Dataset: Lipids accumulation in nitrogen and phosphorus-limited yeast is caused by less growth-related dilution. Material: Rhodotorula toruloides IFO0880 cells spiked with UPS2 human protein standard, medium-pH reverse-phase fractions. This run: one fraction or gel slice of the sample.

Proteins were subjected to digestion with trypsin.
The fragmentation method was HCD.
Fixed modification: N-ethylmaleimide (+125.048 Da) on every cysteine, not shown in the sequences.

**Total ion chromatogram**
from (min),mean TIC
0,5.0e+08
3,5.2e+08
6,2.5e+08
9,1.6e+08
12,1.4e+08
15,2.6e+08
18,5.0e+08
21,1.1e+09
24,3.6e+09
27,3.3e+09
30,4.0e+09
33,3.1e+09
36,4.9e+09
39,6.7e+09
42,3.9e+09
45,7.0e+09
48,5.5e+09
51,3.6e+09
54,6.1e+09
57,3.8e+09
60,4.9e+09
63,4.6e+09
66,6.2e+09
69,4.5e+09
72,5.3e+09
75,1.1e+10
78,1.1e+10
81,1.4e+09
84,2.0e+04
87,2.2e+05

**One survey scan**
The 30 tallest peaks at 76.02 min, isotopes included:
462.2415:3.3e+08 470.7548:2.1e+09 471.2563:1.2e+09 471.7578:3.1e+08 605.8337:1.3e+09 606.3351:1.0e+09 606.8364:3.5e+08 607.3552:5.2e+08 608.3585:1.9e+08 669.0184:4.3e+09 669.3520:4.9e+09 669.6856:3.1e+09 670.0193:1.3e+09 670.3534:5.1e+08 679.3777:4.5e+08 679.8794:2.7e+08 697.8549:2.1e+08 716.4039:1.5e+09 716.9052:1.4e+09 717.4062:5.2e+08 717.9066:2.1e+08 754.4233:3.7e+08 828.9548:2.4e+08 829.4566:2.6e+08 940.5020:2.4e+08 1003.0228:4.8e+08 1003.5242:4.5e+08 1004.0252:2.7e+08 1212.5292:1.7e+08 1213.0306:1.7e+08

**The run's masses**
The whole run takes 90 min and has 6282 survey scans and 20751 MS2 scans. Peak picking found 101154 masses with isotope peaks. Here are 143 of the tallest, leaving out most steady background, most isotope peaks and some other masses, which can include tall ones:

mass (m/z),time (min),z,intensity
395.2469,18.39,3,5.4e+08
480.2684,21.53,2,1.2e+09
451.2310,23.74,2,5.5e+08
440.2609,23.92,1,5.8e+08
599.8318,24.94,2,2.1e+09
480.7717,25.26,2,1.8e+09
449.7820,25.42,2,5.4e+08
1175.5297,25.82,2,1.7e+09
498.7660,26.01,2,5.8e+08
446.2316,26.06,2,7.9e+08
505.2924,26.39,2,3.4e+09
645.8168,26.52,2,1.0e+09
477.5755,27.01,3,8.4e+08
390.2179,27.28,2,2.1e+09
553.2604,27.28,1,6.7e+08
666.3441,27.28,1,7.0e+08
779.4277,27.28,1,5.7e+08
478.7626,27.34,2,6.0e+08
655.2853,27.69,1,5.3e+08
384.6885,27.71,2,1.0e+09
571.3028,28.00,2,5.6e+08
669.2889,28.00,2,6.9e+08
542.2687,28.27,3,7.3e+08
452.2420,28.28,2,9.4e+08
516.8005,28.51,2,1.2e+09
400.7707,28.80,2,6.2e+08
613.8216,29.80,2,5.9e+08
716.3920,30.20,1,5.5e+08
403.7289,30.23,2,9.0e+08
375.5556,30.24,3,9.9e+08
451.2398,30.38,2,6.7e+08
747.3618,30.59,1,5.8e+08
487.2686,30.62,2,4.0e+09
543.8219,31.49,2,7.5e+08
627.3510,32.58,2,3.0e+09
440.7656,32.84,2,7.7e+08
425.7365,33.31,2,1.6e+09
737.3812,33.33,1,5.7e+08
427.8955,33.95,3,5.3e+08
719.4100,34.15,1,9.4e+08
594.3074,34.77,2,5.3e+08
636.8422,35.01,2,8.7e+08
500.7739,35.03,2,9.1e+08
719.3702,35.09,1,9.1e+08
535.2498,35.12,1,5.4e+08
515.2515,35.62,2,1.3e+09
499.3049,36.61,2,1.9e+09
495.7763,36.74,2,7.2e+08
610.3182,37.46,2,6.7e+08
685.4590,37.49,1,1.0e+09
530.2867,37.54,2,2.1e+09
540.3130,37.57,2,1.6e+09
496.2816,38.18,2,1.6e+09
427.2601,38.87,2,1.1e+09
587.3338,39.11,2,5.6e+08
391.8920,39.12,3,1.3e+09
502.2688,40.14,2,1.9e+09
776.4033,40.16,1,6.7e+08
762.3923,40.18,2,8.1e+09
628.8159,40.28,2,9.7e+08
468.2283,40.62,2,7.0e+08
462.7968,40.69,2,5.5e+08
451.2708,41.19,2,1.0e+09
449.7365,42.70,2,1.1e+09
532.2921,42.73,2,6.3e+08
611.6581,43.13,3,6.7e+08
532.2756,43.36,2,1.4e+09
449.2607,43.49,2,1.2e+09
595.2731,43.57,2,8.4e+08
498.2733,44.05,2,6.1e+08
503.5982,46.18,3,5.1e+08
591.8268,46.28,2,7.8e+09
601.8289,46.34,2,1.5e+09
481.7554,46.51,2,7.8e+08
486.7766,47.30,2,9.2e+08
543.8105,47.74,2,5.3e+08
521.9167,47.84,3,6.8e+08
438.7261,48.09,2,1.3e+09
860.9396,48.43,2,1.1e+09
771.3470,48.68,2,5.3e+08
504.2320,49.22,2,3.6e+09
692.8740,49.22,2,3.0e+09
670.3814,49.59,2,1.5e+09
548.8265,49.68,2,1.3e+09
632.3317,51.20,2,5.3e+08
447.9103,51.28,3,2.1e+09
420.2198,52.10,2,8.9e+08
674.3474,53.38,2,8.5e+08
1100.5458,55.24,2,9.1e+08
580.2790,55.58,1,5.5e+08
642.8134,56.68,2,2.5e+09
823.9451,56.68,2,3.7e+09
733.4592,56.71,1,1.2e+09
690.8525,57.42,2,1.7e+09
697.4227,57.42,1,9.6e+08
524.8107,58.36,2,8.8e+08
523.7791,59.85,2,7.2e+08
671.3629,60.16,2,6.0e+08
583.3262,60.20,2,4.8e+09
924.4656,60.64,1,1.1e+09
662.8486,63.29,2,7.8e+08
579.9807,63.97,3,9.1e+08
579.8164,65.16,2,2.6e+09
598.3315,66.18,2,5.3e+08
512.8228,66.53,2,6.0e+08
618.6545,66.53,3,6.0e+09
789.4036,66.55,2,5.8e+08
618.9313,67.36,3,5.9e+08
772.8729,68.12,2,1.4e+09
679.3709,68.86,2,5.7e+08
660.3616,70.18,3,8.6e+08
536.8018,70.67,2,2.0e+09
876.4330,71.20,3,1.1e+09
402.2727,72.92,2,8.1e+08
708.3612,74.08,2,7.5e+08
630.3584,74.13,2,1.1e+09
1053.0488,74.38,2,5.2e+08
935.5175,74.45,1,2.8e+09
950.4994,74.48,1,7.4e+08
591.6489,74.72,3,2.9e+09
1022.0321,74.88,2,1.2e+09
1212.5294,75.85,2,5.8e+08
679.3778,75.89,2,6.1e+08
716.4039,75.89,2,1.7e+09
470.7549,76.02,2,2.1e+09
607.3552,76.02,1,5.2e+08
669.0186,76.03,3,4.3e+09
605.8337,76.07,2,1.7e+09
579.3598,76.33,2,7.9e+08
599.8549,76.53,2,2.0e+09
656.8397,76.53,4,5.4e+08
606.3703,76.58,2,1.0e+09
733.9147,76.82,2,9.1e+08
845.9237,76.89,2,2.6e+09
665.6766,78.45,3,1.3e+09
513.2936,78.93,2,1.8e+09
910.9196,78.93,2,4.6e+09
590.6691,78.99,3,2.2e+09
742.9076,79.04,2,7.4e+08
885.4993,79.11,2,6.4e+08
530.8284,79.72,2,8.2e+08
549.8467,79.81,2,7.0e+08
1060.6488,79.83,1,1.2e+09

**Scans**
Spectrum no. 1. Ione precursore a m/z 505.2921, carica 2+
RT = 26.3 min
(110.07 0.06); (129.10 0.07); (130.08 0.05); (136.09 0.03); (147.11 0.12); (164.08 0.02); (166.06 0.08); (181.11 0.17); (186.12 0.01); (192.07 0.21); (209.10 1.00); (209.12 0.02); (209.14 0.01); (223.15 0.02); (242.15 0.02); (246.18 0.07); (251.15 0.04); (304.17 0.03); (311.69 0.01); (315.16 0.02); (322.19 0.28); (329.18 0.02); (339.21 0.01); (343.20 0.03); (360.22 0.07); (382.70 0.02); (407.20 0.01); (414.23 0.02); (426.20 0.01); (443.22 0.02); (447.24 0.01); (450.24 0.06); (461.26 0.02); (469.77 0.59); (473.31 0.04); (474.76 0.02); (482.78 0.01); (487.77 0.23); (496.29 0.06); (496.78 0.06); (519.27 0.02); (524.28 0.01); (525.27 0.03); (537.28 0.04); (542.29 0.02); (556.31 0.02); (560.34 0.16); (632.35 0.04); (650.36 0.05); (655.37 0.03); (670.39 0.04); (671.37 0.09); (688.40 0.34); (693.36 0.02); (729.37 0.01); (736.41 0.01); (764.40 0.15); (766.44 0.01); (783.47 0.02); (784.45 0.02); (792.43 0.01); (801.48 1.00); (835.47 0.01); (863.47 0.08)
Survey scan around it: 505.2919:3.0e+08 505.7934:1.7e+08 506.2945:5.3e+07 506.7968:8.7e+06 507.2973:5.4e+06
Sequence: AHLQSLNVK
Estimated confidence: 99%
Runners-up: n/a
Peak assignments: y1 +K = 147.11, y2 +V = 246.18, y3 +N = 360.22, y4 +L = 473.31, y5 +S = 560.34, y6 +Q = 688.40, y7 +L = 801.48, y8^2+ +H = 469.77, b2 +AH = 209.10, b3 +L = 322.19, b4 +Q = 450.24, b5 +S = 537.28, b6 +L = 650.36, b7 +N = 764.40, b7^2+ = 382.70, b8 +V = 863.47, y1-18 = 129.10, y1-17 = 130.08, y3-17 = 343.20, y6-18 = 670.39, y6-17 = 671.37, y7-18 = 783.47, y7-17 = 784.45, y8-17^2+ = 461.26, b3-18 = 304.17, b5-18 = 519.27, b6-18 = 632.35, a2 = 181.11, a7 = 736.41, a8 = 835.47, prec-18^2+ = 496.29, prec-17^2+ = 496.78, int(HL-28) = 223.15, int(LQ) = 242.15, int(HL) = 251.15, int(SLN) = 315.16, int(LQS) = 329.18, int(SLNV) = 414.23, int(QSLN) = 443.22, immonium H = 110.07

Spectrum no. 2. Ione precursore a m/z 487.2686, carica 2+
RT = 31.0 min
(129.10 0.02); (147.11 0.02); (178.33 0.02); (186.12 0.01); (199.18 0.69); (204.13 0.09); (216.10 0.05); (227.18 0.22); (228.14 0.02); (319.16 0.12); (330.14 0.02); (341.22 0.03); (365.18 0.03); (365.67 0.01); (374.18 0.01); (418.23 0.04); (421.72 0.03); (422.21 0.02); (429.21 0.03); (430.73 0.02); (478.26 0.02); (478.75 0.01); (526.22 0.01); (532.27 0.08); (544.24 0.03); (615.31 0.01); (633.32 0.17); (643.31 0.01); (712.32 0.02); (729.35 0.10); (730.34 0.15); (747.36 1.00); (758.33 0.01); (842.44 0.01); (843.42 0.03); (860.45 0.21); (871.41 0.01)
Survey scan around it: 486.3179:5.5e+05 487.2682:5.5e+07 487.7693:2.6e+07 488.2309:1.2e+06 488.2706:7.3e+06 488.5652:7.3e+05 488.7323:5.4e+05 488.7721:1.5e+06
Sequence: LLNTNVDGK
Estimated confidence: 99%
Runners-up: n/a
Peak assignments: y1 +K = 147.11, y2 +G = 204.13, y3 +D = 319.16, y4 +V = 418.23, y5 +N = 532.27, y6 +T = 633.32, y7 +N = 747.36, y7^2+ = 374.18, y8 +L = 860.45, y8^2+ = 430.73, b2 +LL = 227.18, b3 +N = 341.22, y1-18 = 129.10, y2-18 = 186.12, y6-18 = 615.31, y7-18 = 729.35, y7-17 = 730.34, y7-18^2+ = 365.18, y7-17^2+ = 365.67, y8-18 = 842.44, y8-17 = 843.42, y8-18^2+ = 421.72, y8-17^2+ = 422.21, a2 = 199.18, prec-18^2+ = 478.26, prec-17^2+ = 478.75, int(NT) = 216.10, int(LN) = 228.14, int(NTN) = 330.14, int(NTNV) = 429.21

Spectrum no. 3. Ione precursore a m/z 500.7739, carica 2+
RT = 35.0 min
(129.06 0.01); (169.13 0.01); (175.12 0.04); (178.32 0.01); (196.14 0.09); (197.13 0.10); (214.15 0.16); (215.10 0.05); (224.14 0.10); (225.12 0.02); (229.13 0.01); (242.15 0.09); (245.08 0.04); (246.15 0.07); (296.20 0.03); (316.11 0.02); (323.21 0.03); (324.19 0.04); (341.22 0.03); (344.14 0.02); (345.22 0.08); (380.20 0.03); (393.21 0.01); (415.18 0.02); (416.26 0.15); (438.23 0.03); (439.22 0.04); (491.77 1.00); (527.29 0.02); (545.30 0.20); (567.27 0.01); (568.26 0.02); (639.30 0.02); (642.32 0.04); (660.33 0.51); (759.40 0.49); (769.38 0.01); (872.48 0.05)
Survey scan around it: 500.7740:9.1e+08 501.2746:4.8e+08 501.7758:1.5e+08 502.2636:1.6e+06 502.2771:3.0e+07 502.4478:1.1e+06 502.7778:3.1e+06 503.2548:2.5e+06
Sequence: QLVDEAVAR
Estimated confidence: 99%
Runners-up: n/a
Peak assignments: y1 +R = 175.12, y2 +A = 246.15, y3 +V = 345.22, y4 +A = 416.26, y5 +E = 545.30, y6 +D = 660.33, y7 +V = 759.40, y7^2+ = 380.20, y8 +L = 872.48, b2 +QL = 242.15, b3 +V = 341.22, y2-17 = 229.13, y5-18 = 527.29, y6-18 = 642.32, b2-18 = 224.14, b2-17 = 225.12, b3-18 = 323.21, b3-17 = 324.19, b4-18 = 438.23, b4-17 = 439.22, b5-18 = 567.27, b5-17 = 568.26, b6-17 = 639.30, a2 = 214.15, prec-18^2+ = 491.77, int(VD) = 215.10, int(DE) = 245.08, int(DEA) = 316.11, int(VDE) = 344.14, int(VDEA) = 415.18

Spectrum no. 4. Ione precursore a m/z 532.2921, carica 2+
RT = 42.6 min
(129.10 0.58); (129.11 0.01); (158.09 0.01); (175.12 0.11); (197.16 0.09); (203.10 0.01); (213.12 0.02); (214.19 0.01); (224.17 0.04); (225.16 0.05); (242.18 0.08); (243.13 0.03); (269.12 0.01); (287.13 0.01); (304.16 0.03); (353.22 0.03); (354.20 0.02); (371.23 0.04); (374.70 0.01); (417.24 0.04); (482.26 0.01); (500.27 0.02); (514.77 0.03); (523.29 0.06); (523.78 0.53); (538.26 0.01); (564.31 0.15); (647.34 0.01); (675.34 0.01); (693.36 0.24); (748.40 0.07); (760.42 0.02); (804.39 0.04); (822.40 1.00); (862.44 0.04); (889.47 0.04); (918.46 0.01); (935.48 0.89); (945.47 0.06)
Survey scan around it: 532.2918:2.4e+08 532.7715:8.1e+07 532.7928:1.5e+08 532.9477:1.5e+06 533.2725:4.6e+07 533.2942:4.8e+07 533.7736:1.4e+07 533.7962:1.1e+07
Sequence: KLEEFLER
Estimated confidence: 99%
Runners-up: n/a
Peak assignments: y1 +R = 175.12, y2 +E = 304.16, y3 +L = 417.24, y4 +F = 564.31, y5 +E = 693.36, y6 +E = 822.40, y7 +L = 935.48, b2 +KL = 242.18, b3 +E = 371.23, b4 +E = 500.27, b5 +F = 647.34, b6 +L = 760.42, b7 +E = 889.47, y1-17 = 158.09, y2-17 = 287.13, y5-18 = 675.34, y6-18 = 804.39, y7-17 = 918.46, b2-18 = 224.17, b2-17 = 225.16, b3-18 = 353.22, b3-17 = 354.20, b4-18 = 482.26, a2 = 214.19, prec-18^2+ = 523.29, prec-17^2+ = 523.78, int(LE) = 243.13, immonium R = 129.11

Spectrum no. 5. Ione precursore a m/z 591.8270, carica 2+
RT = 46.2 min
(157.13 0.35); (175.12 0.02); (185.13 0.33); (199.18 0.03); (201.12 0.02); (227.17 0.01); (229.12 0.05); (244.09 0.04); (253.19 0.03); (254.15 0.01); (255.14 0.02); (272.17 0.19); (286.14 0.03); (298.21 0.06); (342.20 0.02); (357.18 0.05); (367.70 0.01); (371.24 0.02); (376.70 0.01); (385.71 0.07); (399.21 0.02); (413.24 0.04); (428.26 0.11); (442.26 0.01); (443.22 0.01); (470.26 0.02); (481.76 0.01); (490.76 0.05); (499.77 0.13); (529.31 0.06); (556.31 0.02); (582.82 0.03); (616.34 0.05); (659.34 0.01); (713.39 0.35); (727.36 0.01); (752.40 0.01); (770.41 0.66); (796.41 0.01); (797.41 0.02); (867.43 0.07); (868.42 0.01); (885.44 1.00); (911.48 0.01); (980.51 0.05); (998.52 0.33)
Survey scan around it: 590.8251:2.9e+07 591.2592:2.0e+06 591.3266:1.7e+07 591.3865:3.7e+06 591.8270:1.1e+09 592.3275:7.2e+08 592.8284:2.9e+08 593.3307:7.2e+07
Sequence: ALIDGPSTGVPR
Estimated confidence: 99%
Runners-up: n/a
Peak assignments: y1 +R = 175.12, y2 +P = 272.17, y3 +V = 371.24, y4 +G = 428.26, y5 +T = 529.31, y6 +S = 616.34, y7 +P = 713.39, y8 +G = 770.41, y8^2+ = 385.71, y9 +D = 885.44, y9^2+ = 443.22, y10 +I = 998.52, y10^2+ = 499.77, y11^2+ +L = 556.31, b2 +AL = 185.13, b3 +I = 298.21, b4 +D = 413.24, b5 +G = 470.26, b10 = 911.48, y2-17 = 255.14, y8-18 = 752.40, y8-18^2+ = 376.70, y9-18 = 867.43, y9-17 = 868.42, y10-18 = 980.51, y10-18^2+ = 490.76, a2 = 157.13, a5 = 442.26, prec-18^2+ = 582.82, int(LI-28) = 199.18, int(ID-28) = 201.12, int(LI) = 227.17, int(ID) = 229.12, int(GVP) = 254.15, int(IDG) = 286.14, int(LID) = 342.20

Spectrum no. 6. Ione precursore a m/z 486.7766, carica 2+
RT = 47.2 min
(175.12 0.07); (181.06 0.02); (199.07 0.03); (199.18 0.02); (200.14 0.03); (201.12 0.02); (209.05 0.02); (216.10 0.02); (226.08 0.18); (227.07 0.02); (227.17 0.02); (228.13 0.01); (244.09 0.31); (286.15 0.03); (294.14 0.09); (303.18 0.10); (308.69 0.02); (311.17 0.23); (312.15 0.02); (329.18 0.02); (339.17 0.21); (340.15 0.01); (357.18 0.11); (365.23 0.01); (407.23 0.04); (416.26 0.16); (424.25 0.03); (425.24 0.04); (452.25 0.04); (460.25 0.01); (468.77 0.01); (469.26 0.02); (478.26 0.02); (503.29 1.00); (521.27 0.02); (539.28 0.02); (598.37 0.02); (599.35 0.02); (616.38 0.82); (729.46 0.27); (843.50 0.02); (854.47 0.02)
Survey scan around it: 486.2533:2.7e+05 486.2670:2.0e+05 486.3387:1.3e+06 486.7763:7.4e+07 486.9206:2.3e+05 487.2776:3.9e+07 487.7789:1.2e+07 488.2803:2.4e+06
Sequence: ENILSIQR
Estimated confidence: 99%
Runners-up: n/a
Peak assignments: y1 +R = 175.12, y2 +Q = 303.18, y3 +I = 416.26, y4 +S = 503.29, y5 +L = 616.38, y5^2+ = 308.69, y6 +I = 729.46, y6^2+ = 365.23, y7 +N = 843.50, b2 +EN = 244.09, b3 +I = 357.18, y2-17 = 286.15, y5-18 = 598.37, y5-17 = 599.35, b2-18 = 226.08, b2-17 = 227.07, b3-18 = 339.17, b3-17 = 340.15, b4-18 = 452.25, b5-18 = 539.28, a2 = 216.10, a3 = 329.18, prec-17^2+ = 478.26, int(IL-28) = 199.18, int(NI-28) = 200.14, int(LS) = 201.12, int(IL) = 227.17, int(NI) = 228.13

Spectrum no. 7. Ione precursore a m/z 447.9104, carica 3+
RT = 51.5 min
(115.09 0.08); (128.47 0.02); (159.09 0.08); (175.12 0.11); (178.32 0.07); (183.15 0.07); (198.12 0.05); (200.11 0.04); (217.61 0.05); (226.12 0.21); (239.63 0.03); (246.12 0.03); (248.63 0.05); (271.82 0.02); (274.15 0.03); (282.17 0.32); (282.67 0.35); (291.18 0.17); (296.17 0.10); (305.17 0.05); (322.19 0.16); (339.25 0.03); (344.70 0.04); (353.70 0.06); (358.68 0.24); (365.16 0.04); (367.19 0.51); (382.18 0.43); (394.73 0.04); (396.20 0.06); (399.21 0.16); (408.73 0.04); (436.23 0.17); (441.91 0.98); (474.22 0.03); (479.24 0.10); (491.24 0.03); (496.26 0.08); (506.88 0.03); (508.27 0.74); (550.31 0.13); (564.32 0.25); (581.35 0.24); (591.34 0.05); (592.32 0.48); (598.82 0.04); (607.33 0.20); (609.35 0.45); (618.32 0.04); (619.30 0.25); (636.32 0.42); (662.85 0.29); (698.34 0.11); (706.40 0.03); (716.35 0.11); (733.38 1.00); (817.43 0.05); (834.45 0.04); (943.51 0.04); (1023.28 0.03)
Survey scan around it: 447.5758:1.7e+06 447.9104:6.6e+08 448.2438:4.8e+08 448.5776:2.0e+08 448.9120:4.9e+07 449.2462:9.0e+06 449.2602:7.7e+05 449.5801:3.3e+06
Sequence: QNRPIPQWFR
Estimated confidence: 99%
Runners-up: n/a
Peak assignments: y1 +R = 175.12, y2 +F = 322.19, y3 +W = 508.27, y4 +Q = 636.32, y5 +P = 733.38, y5^2+ = 367.19, y7 +PI = 943.51, y8^2+ +R = 550.31, y9^2+ +N = 607.33, b3 +QNR = 399.21, b3^2+ = 200.11, b4 +P = 496.26, b4^2+ = 248.63, b5 +I = 609.35, b5^2+ = 305.17, b6 +P = 706.40, b6^2+ = 353.70, b7 +Q = 834.45, y3-17 = 491.24, y3-17^2+ = 246.12, y4-17 = 619.30, y5-17 = 716.35, y5-17^2+ = 358.68, y9-17^2+ = 598.82, b3-17 = 382.18, b4-17 = 479.24, b4-18^2+ = 239.63, b5-18 = 591.34, b5-17 = 592.32, b5-18^2+ = 296.17, b6-18^2+ = 344.70, b7-17 = 817.43, b7-18^2+ = 408.73, a5 = 581.35, prec-18^3+ = 441.91, int(PQ-28) = 198.12, int(PQ) = 226.12, immonium W = 159.09

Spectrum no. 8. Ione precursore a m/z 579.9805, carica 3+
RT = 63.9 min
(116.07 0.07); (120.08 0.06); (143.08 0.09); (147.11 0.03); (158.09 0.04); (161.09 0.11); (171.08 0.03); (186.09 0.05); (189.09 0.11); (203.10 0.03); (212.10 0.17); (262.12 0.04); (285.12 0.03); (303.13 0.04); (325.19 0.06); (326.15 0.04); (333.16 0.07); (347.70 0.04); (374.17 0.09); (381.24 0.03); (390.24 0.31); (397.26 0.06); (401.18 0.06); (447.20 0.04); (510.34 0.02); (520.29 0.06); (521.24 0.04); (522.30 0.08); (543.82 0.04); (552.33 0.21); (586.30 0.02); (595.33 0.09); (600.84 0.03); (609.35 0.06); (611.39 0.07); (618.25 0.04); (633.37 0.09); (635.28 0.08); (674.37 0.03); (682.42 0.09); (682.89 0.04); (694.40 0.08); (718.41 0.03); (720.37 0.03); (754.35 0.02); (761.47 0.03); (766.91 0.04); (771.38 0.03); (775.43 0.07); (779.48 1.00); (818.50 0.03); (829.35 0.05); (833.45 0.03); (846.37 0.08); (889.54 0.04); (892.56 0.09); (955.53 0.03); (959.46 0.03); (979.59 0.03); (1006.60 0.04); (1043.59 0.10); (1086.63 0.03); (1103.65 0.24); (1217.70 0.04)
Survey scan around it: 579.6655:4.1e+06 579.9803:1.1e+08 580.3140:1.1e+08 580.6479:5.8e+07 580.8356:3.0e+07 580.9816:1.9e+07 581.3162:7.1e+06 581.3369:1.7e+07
Sequence: STNAFNPNLPATLHLK
Estimated confidence: 99%
Runners-up: n/a
Peak assignments: y1 +K = 147.11, y3 +HL = 397.26, y4 +L = 510.34, y5 +T = 611.39, y6 +A = 682.42, y7 +P = 779.48, y7^2+ = 390.24, y8 +L = 892.56, y9 +N = 1006.60, y10 +P = 1103.65, y10^2+ = 552.33, y11 +N = 1217.70, y11^2+ = 609.35, y12^2+ +F = 682.89, y13^2+ +A = 718.41, y14^2+ +N = 775.43, b2 +ST = 189.09, b3 +N = 303.13, b4 +A = 374.17, b5 +F = 521.24, b6 +N = 635.28, b8 +PN = 846.37, b9 +L = 959.46, y7-18 = 761.47, y7-18^2+ = 381.24, y10-17 = 1086.63, y10-17^2+ = 543.82, y11-17^2+ = 600.84, y12-17^2+ = 674.37, y14-17^2+ = 766.91, b2-18 = 171.08, b3-18 = 285.12, b6-17 = 618.25, b8-17 = 829.35, a2 = 161.09, int(NA-28) = 158.09, int(NA) = 186.09, int(NP) = 212.10, int(FN) = 262.12, int(PNL) = 325.19, int(NPN) = 326.15, int(NAF) = 333.16, int(NAFN) = 447.20, int(PATLH) = 520.29, int(PATLHL) = 633.37, immonium F = 120.08
Probably co-isolated: GRPGNLVPLLAQM(+15.99)AVGK/3 at m/z 579.67, with b6 = 595.33, b7 = 694.40, y7 = 720.37, y8 = 833.45, y10 = 1043.59

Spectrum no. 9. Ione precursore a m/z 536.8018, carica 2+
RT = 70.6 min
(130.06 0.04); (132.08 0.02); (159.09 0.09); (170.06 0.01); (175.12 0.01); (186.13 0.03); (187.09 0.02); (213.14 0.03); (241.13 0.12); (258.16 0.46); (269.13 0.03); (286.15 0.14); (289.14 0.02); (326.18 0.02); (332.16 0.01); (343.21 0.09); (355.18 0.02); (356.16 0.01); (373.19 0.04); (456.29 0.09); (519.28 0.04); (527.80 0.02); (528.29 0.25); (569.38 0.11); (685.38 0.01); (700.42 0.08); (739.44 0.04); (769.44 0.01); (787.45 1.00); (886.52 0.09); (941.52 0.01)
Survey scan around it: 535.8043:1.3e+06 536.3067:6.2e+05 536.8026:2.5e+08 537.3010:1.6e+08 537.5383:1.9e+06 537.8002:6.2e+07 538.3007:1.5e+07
Sequence: WVSMLLPAR
Estimated confidence: 99%
Runners-up: n/a
Peak assignments: y1 +R = 175.12, y3 +PA = 343.21, y4 +L = 456.29, y5 +L = 569.38, y6 +M = 700.42, y7 +S = 787.45, y8 +V = 886.52, b2 +WV = 286.15, b3 +S = 373.19, y3-17 = 326.18, y7-18 = 769.44, b3-18 = 355.18, a2 = 258.16, prec-18^2+ = 527.80, prec-17^2+ = 528.29, int(SML) = 332.16, immonium W = 159.09

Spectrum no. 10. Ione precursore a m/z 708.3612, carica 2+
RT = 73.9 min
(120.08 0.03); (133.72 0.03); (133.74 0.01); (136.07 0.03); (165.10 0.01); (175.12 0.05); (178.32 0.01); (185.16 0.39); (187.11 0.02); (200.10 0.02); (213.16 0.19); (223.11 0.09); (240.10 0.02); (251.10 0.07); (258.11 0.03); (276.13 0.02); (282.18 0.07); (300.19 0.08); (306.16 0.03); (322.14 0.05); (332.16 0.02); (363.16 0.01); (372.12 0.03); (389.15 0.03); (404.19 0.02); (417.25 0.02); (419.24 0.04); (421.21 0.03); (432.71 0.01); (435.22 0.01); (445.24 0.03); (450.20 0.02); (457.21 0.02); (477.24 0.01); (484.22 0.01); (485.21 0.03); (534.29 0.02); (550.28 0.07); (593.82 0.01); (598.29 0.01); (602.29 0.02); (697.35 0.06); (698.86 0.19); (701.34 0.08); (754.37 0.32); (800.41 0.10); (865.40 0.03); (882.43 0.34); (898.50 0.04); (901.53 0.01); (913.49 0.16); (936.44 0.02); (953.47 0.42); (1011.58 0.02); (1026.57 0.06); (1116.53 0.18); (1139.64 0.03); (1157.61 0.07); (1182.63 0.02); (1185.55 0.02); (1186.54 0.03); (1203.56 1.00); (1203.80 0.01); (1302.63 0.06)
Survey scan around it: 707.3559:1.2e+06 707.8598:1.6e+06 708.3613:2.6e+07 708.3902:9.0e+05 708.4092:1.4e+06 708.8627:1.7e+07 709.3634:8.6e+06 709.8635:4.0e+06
Sequence: IVSYAQGFMLMR
Estimated confidence: 99%
Runners-up: n/a
Peak assignments: y1 +R = 175.12, y2 +M = 306.16, y3 +L = 419.24, y4 +M = 550.28, y5 +F = 697.35, y6 +G = 754.37, y7 +Q = 882.43, y8 +A = 953.47, y8^2+ = 477.24, y9 +Y = 1116.53, y10 +S = 1203.56, y10^2+ = 602.29, y11 +V = 1302.63, b2 +IV = 213.16, b3 +S = 300.19, b5 +YA = 534.29, y7-17 = 865.40, y8-17 = 936.44, y10-18 = 1185.55, y10-17 = 1186.54, b3-18 = 282.18, b4-18 = 445.24, a2 = 185.16, int(VS) = 187.11, int(AQ) = 200.10, int(SY-28) = 223.11, int(SY) = 251.10, int(SYA) = 322.14, int(YAQ) = 363.16, int(AQGF) = 404.19, int(VSYA) = 421.21, int(SYAQ) = 450.20, immonium F = 120.08, immonium Y = 136.07

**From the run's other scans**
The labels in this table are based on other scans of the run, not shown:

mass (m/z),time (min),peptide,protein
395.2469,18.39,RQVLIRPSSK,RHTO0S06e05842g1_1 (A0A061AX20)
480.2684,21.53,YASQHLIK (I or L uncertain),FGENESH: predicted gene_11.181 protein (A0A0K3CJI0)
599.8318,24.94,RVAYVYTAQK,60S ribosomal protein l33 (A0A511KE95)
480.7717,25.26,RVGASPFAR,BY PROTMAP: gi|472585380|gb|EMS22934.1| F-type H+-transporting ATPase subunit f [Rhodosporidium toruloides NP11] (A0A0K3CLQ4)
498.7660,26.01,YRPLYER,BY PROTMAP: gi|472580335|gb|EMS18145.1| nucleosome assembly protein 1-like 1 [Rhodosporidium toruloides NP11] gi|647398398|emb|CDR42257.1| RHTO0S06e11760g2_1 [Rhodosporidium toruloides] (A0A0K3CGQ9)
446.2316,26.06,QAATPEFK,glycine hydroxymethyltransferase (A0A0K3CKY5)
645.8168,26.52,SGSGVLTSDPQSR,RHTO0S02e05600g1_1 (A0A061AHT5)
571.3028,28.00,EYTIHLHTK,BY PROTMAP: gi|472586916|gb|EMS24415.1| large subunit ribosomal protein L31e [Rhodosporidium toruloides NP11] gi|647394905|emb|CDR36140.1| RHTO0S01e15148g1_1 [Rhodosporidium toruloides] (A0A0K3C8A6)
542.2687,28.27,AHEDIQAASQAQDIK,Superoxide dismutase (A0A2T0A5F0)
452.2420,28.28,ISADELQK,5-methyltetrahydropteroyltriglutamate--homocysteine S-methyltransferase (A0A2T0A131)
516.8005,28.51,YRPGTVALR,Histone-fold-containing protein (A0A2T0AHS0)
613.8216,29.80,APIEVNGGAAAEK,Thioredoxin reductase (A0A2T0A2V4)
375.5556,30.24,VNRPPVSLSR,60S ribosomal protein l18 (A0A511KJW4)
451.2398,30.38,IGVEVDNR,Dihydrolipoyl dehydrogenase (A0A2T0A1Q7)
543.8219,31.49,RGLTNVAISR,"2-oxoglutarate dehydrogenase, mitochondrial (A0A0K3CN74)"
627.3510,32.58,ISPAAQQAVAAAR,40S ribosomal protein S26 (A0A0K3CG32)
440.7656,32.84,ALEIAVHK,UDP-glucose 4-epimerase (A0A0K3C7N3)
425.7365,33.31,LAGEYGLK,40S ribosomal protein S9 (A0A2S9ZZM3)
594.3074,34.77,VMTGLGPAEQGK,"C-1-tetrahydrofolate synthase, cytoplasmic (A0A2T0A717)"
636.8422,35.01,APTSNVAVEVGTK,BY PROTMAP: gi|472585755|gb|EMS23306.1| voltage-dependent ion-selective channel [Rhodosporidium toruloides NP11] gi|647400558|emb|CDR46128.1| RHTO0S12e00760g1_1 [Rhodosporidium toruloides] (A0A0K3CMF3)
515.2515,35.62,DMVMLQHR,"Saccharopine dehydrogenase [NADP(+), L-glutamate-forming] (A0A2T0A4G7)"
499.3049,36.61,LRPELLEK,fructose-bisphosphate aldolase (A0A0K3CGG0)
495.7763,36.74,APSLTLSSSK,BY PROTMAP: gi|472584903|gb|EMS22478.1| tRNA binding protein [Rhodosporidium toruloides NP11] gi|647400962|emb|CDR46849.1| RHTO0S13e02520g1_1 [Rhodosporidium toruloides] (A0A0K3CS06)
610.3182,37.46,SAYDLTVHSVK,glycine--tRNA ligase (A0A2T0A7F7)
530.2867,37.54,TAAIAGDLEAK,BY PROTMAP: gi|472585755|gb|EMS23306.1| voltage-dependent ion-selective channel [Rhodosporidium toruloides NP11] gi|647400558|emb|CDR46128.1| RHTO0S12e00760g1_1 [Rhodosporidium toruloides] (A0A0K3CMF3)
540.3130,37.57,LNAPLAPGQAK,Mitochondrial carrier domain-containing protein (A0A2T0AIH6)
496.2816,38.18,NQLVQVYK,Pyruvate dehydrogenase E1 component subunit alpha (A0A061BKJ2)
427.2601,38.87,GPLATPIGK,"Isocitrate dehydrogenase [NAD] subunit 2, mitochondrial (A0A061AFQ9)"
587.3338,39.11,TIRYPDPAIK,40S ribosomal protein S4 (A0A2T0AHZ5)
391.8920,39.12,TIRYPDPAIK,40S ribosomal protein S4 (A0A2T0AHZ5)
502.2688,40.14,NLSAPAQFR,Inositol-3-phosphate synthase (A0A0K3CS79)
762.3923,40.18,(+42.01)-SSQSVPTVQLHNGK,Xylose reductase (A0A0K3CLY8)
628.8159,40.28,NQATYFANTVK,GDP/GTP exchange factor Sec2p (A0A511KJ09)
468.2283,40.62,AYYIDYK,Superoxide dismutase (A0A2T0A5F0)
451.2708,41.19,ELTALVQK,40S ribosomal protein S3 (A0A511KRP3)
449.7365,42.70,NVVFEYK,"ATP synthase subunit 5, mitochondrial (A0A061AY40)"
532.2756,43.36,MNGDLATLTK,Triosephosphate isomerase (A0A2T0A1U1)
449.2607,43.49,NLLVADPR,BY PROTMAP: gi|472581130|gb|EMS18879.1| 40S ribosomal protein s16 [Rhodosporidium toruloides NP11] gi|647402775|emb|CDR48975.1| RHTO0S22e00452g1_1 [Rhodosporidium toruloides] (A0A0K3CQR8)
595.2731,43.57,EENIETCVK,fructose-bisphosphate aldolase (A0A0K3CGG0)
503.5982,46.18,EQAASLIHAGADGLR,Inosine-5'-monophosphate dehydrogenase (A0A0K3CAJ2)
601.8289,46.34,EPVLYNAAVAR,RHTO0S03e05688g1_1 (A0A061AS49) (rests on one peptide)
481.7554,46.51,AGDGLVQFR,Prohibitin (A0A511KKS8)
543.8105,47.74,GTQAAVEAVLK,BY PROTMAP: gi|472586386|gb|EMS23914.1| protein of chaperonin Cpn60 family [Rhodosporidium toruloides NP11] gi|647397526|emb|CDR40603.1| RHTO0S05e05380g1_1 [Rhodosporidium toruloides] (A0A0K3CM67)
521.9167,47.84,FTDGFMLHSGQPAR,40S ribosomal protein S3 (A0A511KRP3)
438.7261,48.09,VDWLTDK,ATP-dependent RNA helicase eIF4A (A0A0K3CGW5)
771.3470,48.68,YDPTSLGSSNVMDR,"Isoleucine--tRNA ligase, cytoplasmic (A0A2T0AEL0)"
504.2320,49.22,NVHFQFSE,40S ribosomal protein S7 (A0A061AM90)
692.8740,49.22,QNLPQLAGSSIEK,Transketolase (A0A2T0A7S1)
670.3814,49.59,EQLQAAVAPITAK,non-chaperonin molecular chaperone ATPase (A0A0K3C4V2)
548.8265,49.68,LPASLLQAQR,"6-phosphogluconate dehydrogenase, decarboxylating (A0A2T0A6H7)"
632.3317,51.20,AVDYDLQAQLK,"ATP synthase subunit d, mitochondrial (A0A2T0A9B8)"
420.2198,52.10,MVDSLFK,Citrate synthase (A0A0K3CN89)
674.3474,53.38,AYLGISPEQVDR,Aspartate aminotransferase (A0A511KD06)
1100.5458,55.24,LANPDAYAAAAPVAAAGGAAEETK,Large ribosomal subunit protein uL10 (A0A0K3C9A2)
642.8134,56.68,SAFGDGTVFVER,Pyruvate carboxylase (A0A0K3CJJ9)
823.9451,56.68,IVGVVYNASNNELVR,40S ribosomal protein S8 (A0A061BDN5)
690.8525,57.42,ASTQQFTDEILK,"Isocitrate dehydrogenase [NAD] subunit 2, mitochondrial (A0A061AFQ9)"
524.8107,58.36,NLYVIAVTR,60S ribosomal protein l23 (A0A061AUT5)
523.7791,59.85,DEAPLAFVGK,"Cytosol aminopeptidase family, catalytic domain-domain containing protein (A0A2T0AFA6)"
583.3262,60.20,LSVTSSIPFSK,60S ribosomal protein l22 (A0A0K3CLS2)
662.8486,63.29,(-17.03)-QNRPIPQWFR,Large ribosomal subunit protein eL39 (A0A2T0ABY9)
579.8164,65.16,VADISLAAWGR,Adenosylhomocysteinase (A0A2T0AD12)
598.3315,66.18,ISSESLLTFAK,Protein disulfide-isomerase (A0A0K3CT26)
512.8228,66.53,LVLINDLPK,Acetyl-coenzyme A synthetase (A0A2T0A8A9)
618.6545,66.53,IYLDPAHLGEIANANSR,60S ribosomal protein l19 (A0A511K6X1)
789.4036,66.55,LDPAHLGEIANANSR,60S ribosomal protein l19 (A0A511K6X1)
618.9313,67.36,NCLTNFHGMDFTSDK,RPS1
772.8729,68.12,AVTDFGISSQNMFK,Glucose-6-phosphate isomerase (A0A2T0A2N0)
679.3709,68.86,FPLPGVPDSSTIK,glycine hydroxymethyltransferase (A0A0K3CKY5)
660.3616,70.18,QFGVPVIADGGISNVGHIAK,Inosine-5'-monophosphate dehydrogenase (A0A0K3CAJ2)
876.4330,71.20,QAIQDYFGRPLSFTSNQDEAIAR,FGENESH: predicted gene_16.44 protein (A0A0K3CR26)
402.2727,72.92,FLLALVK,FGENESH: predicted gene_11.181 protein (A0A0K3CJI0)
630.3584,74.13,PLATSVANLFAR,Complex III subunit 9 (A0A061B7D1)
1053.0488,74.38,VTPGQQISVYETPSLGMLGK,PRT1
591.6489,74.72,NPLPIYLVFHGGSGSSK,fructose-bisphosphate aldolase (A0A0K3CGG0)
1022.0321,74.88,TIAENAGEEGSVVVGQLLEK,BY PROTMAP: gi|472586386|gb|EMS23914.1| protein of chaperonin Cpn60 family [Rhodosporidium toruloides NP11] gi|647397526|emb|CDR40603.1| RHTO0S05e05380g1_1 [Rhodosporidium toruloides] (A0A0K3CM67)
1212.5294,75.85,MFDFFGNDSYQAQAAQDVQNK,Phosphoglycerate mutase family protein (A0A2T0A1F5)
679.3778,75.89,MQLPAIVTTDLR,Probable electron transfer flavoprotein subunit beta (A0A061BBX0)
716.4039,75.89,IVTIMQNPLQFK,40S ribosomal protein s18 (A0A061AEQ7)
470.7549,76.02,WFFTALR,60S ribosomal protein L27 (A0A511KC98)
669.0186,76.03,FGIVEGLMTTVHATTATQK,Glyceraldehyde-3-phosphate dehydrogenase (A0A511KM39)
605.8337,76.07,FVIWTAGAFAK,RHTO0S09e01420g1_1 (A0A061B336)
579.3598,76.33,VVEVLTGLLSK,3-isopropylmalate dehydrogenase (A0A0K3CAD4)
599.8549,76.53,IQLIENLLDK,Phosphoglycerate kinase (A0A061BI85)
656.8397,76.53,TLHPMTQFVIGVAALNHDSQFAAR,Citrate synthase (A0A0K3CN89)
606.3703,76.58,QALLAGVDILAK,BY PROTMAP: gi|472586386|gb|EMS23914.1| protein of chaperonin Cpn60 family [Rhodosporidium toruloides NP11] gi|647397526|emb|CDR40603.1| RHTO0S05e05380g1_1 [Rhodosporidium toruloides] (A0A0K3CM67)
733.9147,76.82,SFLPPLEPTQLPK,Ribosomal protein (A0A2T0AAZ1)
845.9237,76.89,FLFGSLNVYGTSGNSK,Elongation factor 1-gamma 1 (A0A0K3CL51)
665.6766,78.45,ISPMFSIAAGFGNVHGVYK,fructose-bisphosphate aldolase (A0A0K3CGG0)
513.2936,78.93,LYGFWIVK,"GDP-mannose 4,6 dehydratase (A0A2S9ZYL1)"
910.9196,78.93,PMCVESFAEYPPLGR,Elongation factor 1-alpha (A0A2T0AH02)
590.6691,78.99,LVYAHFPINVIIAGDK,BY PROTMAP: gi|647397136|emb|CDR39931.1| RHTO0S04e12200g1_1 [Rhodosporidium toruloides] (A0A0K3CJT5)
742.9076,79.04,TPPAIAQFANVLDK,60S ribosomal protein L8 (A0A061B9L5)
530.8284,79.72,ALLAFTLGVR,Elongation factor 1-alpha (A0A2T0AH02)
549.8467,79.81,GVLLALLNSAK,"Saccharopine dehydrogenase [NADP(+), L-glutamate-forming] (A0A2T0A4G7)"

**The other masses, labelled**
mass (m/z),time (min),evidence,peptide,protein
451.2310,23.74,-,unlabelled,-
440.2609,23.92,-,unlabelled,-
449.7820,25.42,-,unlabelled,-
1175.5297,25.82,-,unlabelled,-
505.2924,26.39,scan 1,AHLQSLNVK,Adenosylhomocysteinase (A0A2T0AD12)
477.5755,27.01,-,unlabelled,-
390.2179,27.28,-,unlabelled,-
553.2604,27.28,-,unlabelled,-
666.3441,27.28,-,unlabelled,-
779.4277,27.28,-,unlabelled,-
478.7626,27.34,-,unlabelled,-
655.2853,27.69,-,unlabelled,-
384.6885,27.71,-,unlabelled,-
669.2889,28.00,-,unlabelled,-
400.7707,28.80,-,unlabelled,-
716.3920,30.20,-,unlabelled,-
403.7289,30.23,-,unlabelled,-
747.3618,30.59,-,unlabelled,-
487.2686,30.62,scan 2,LLNTNVDGK,40S ribosomal protein s18 (A0A061AEQ7)
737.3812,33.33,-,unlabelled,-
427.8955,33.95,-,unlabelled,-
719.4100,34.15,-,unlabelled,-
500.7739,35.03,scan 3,QLVDEAVAR,2-isopropylmalate synthase (A0A0K3CHY4)
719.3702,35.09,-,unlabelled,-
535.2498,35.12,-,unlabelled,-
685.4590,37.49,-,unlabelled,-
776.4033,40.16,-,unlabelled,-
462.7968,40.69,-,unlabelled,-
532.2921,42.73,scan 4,KLEEFLER,Glucose-6-phosphate 1-dehydrogenase (A0A061B2U4)
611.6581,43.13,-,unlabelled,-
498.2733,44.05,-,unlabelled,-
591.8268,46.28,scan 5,ALIDGPSTGVPR,RHTO0S05e01002g1_1 (A0A061AZX1)
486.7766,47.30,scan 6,ENILSIQR,mitochondrial processing peptidase (A0A0K3CR23)
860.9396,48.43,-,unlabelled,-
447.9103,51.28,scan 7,QNRPIPQWFR,Large ribosomal subunit protein eL39 (A0A2T0ABY9)
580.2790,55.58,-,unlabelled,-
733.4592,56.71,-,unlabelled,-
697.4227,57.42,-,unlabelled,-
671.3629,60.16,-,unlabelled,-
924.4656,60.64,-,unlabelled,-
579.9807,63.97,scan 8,STNAFNPNLPATLHLK,Carbamoyl phosphate synthase arginine-specific small chain (A0A0K3C8U1)
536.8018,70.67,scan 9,WVSMLLPAR,RHTO0S06e05842g1_1 (A0A061AX20)
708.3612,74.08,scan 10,IVSYAQGFMLMR,"6-phosphogluconate dehydrogenase, decarboxylating (A0A2T0A6H7)"
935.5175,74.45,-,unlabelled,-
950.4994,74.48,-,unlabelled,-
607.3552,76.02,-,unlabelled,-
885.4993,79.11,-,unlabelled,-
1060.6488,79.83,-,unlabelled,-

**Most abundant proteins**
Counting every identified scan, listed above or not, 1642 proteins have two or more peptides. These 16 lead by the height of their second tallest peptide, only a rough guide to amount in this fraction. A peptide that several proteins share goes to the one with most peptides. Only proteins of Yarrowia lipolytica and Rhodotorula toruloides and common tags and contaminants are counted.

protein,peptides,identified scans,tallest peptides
"Adenosylhomocysteinase (AAT19DRAFT_12912, A0A2T0AD12)",7,32,3.4e+09 2.6e+09 2.6e+08
"fructose-bisphosphate aldolase (FGENESH: predicted gene_7.294, A0A0K3CGG0)",32,86,2.9e+09 1.9e+09 1.3e+09
"40S ribosomal protein s18 (FGENESH: predicted gene_2.380, A0A061AEQ7)",5,18,4.0e+09 1.7e+09 1.4e+07
"Isocitrate dehydrogenase [NAD] subunit 2, mitochondrial (RHTO0S_02e01750g, A0A061AFQ9)",6,7,1.7e+09 1.1e+09 2.4e+07
"BY PROTMAP: gi|472586386|gb|EMS23914.1| protein of chaperonin Cpn60 family [Rhodosporidium toruloides NP11] gi|647397526|emb|CDR40603.1| RHTO0S05e05380g1_1 [Rhodosporidium toruloides] (FGENESH: predicted gene_12.79, A0A0K3CM67)",18,40,1.2e+09 1.0e+09 5.3e+08
"40S ribosomal protein S3 (Rt10032_c19g6211, A0A511KRP3)",12,27,1.0e+09 9.4e+08 6.8e+08
"BY PROTMAP: gi|472585755|gb|EMS23306.1| voltage-dependent ion-selective channel [Rhodosporidium toruloides NP11] gi|647400558|emb|CDR46128.1| RHTO0S12e00760g1_1 [Rhodosporidium toruloides] (FGENESH: predicted gene_14.240, A0A0K3CMF3)",19,44,2.1e+09 8.7e+08 1.4e+08
"Elongation factor 1-alpha (AAT19DRAFT_12693, A0A2T0AH02)",39,125,4.6e+09 8.2e+08 4.1e+08
"FGENESH: predicted gene_11.181 protein (FGENESH: predicted gene_11.181, A0A0K3CJI0)",5,14,1.2e+09 8.1e+08 1.1e+07
"6-phosphogluconate dehydrogenase, decarboxylating (AAT19DRAFT_15167, A0A2T0A6H7)",17,32,1.3e+09 7.5e+08 2.7e+08
"Saccharopine dehydrogenase [NADP(+), L-glutamate-forming] (AAT19DRAFT_16833, A0A2T0A4G7)",15,40,1.3e+09 7.0e+08 2.2e+08
"Superoxide dismutase (AAT19DRAFT_15909, A0A2T0A5F0)",12,25,7.3e+08 7.0e+08 2.7e+07
"60S ribosomal protein l19 (Rt10032_c01g0106, A0A511K6X1)",8,21,6.0e+09 5.8e+08 3.0e+08
"glycine hydroxymethyltransferase (FGENESH: predicted gene_10.321, A0A0K3CKY5)",17,22,7.9e+08 5.7e+08 3.4e+07
"Citrate synthase (FGENESH: predicted gene_15.241, A0A0K3CN89)",24,58,8.9e+08 5.4e+08 7.9e+07
"RHTO0S06e05842g1_1 (FGENESH: predicted gene_3.416, A0A061AX20)",4,22,2.0e+09 5.4e+08 2.9e+07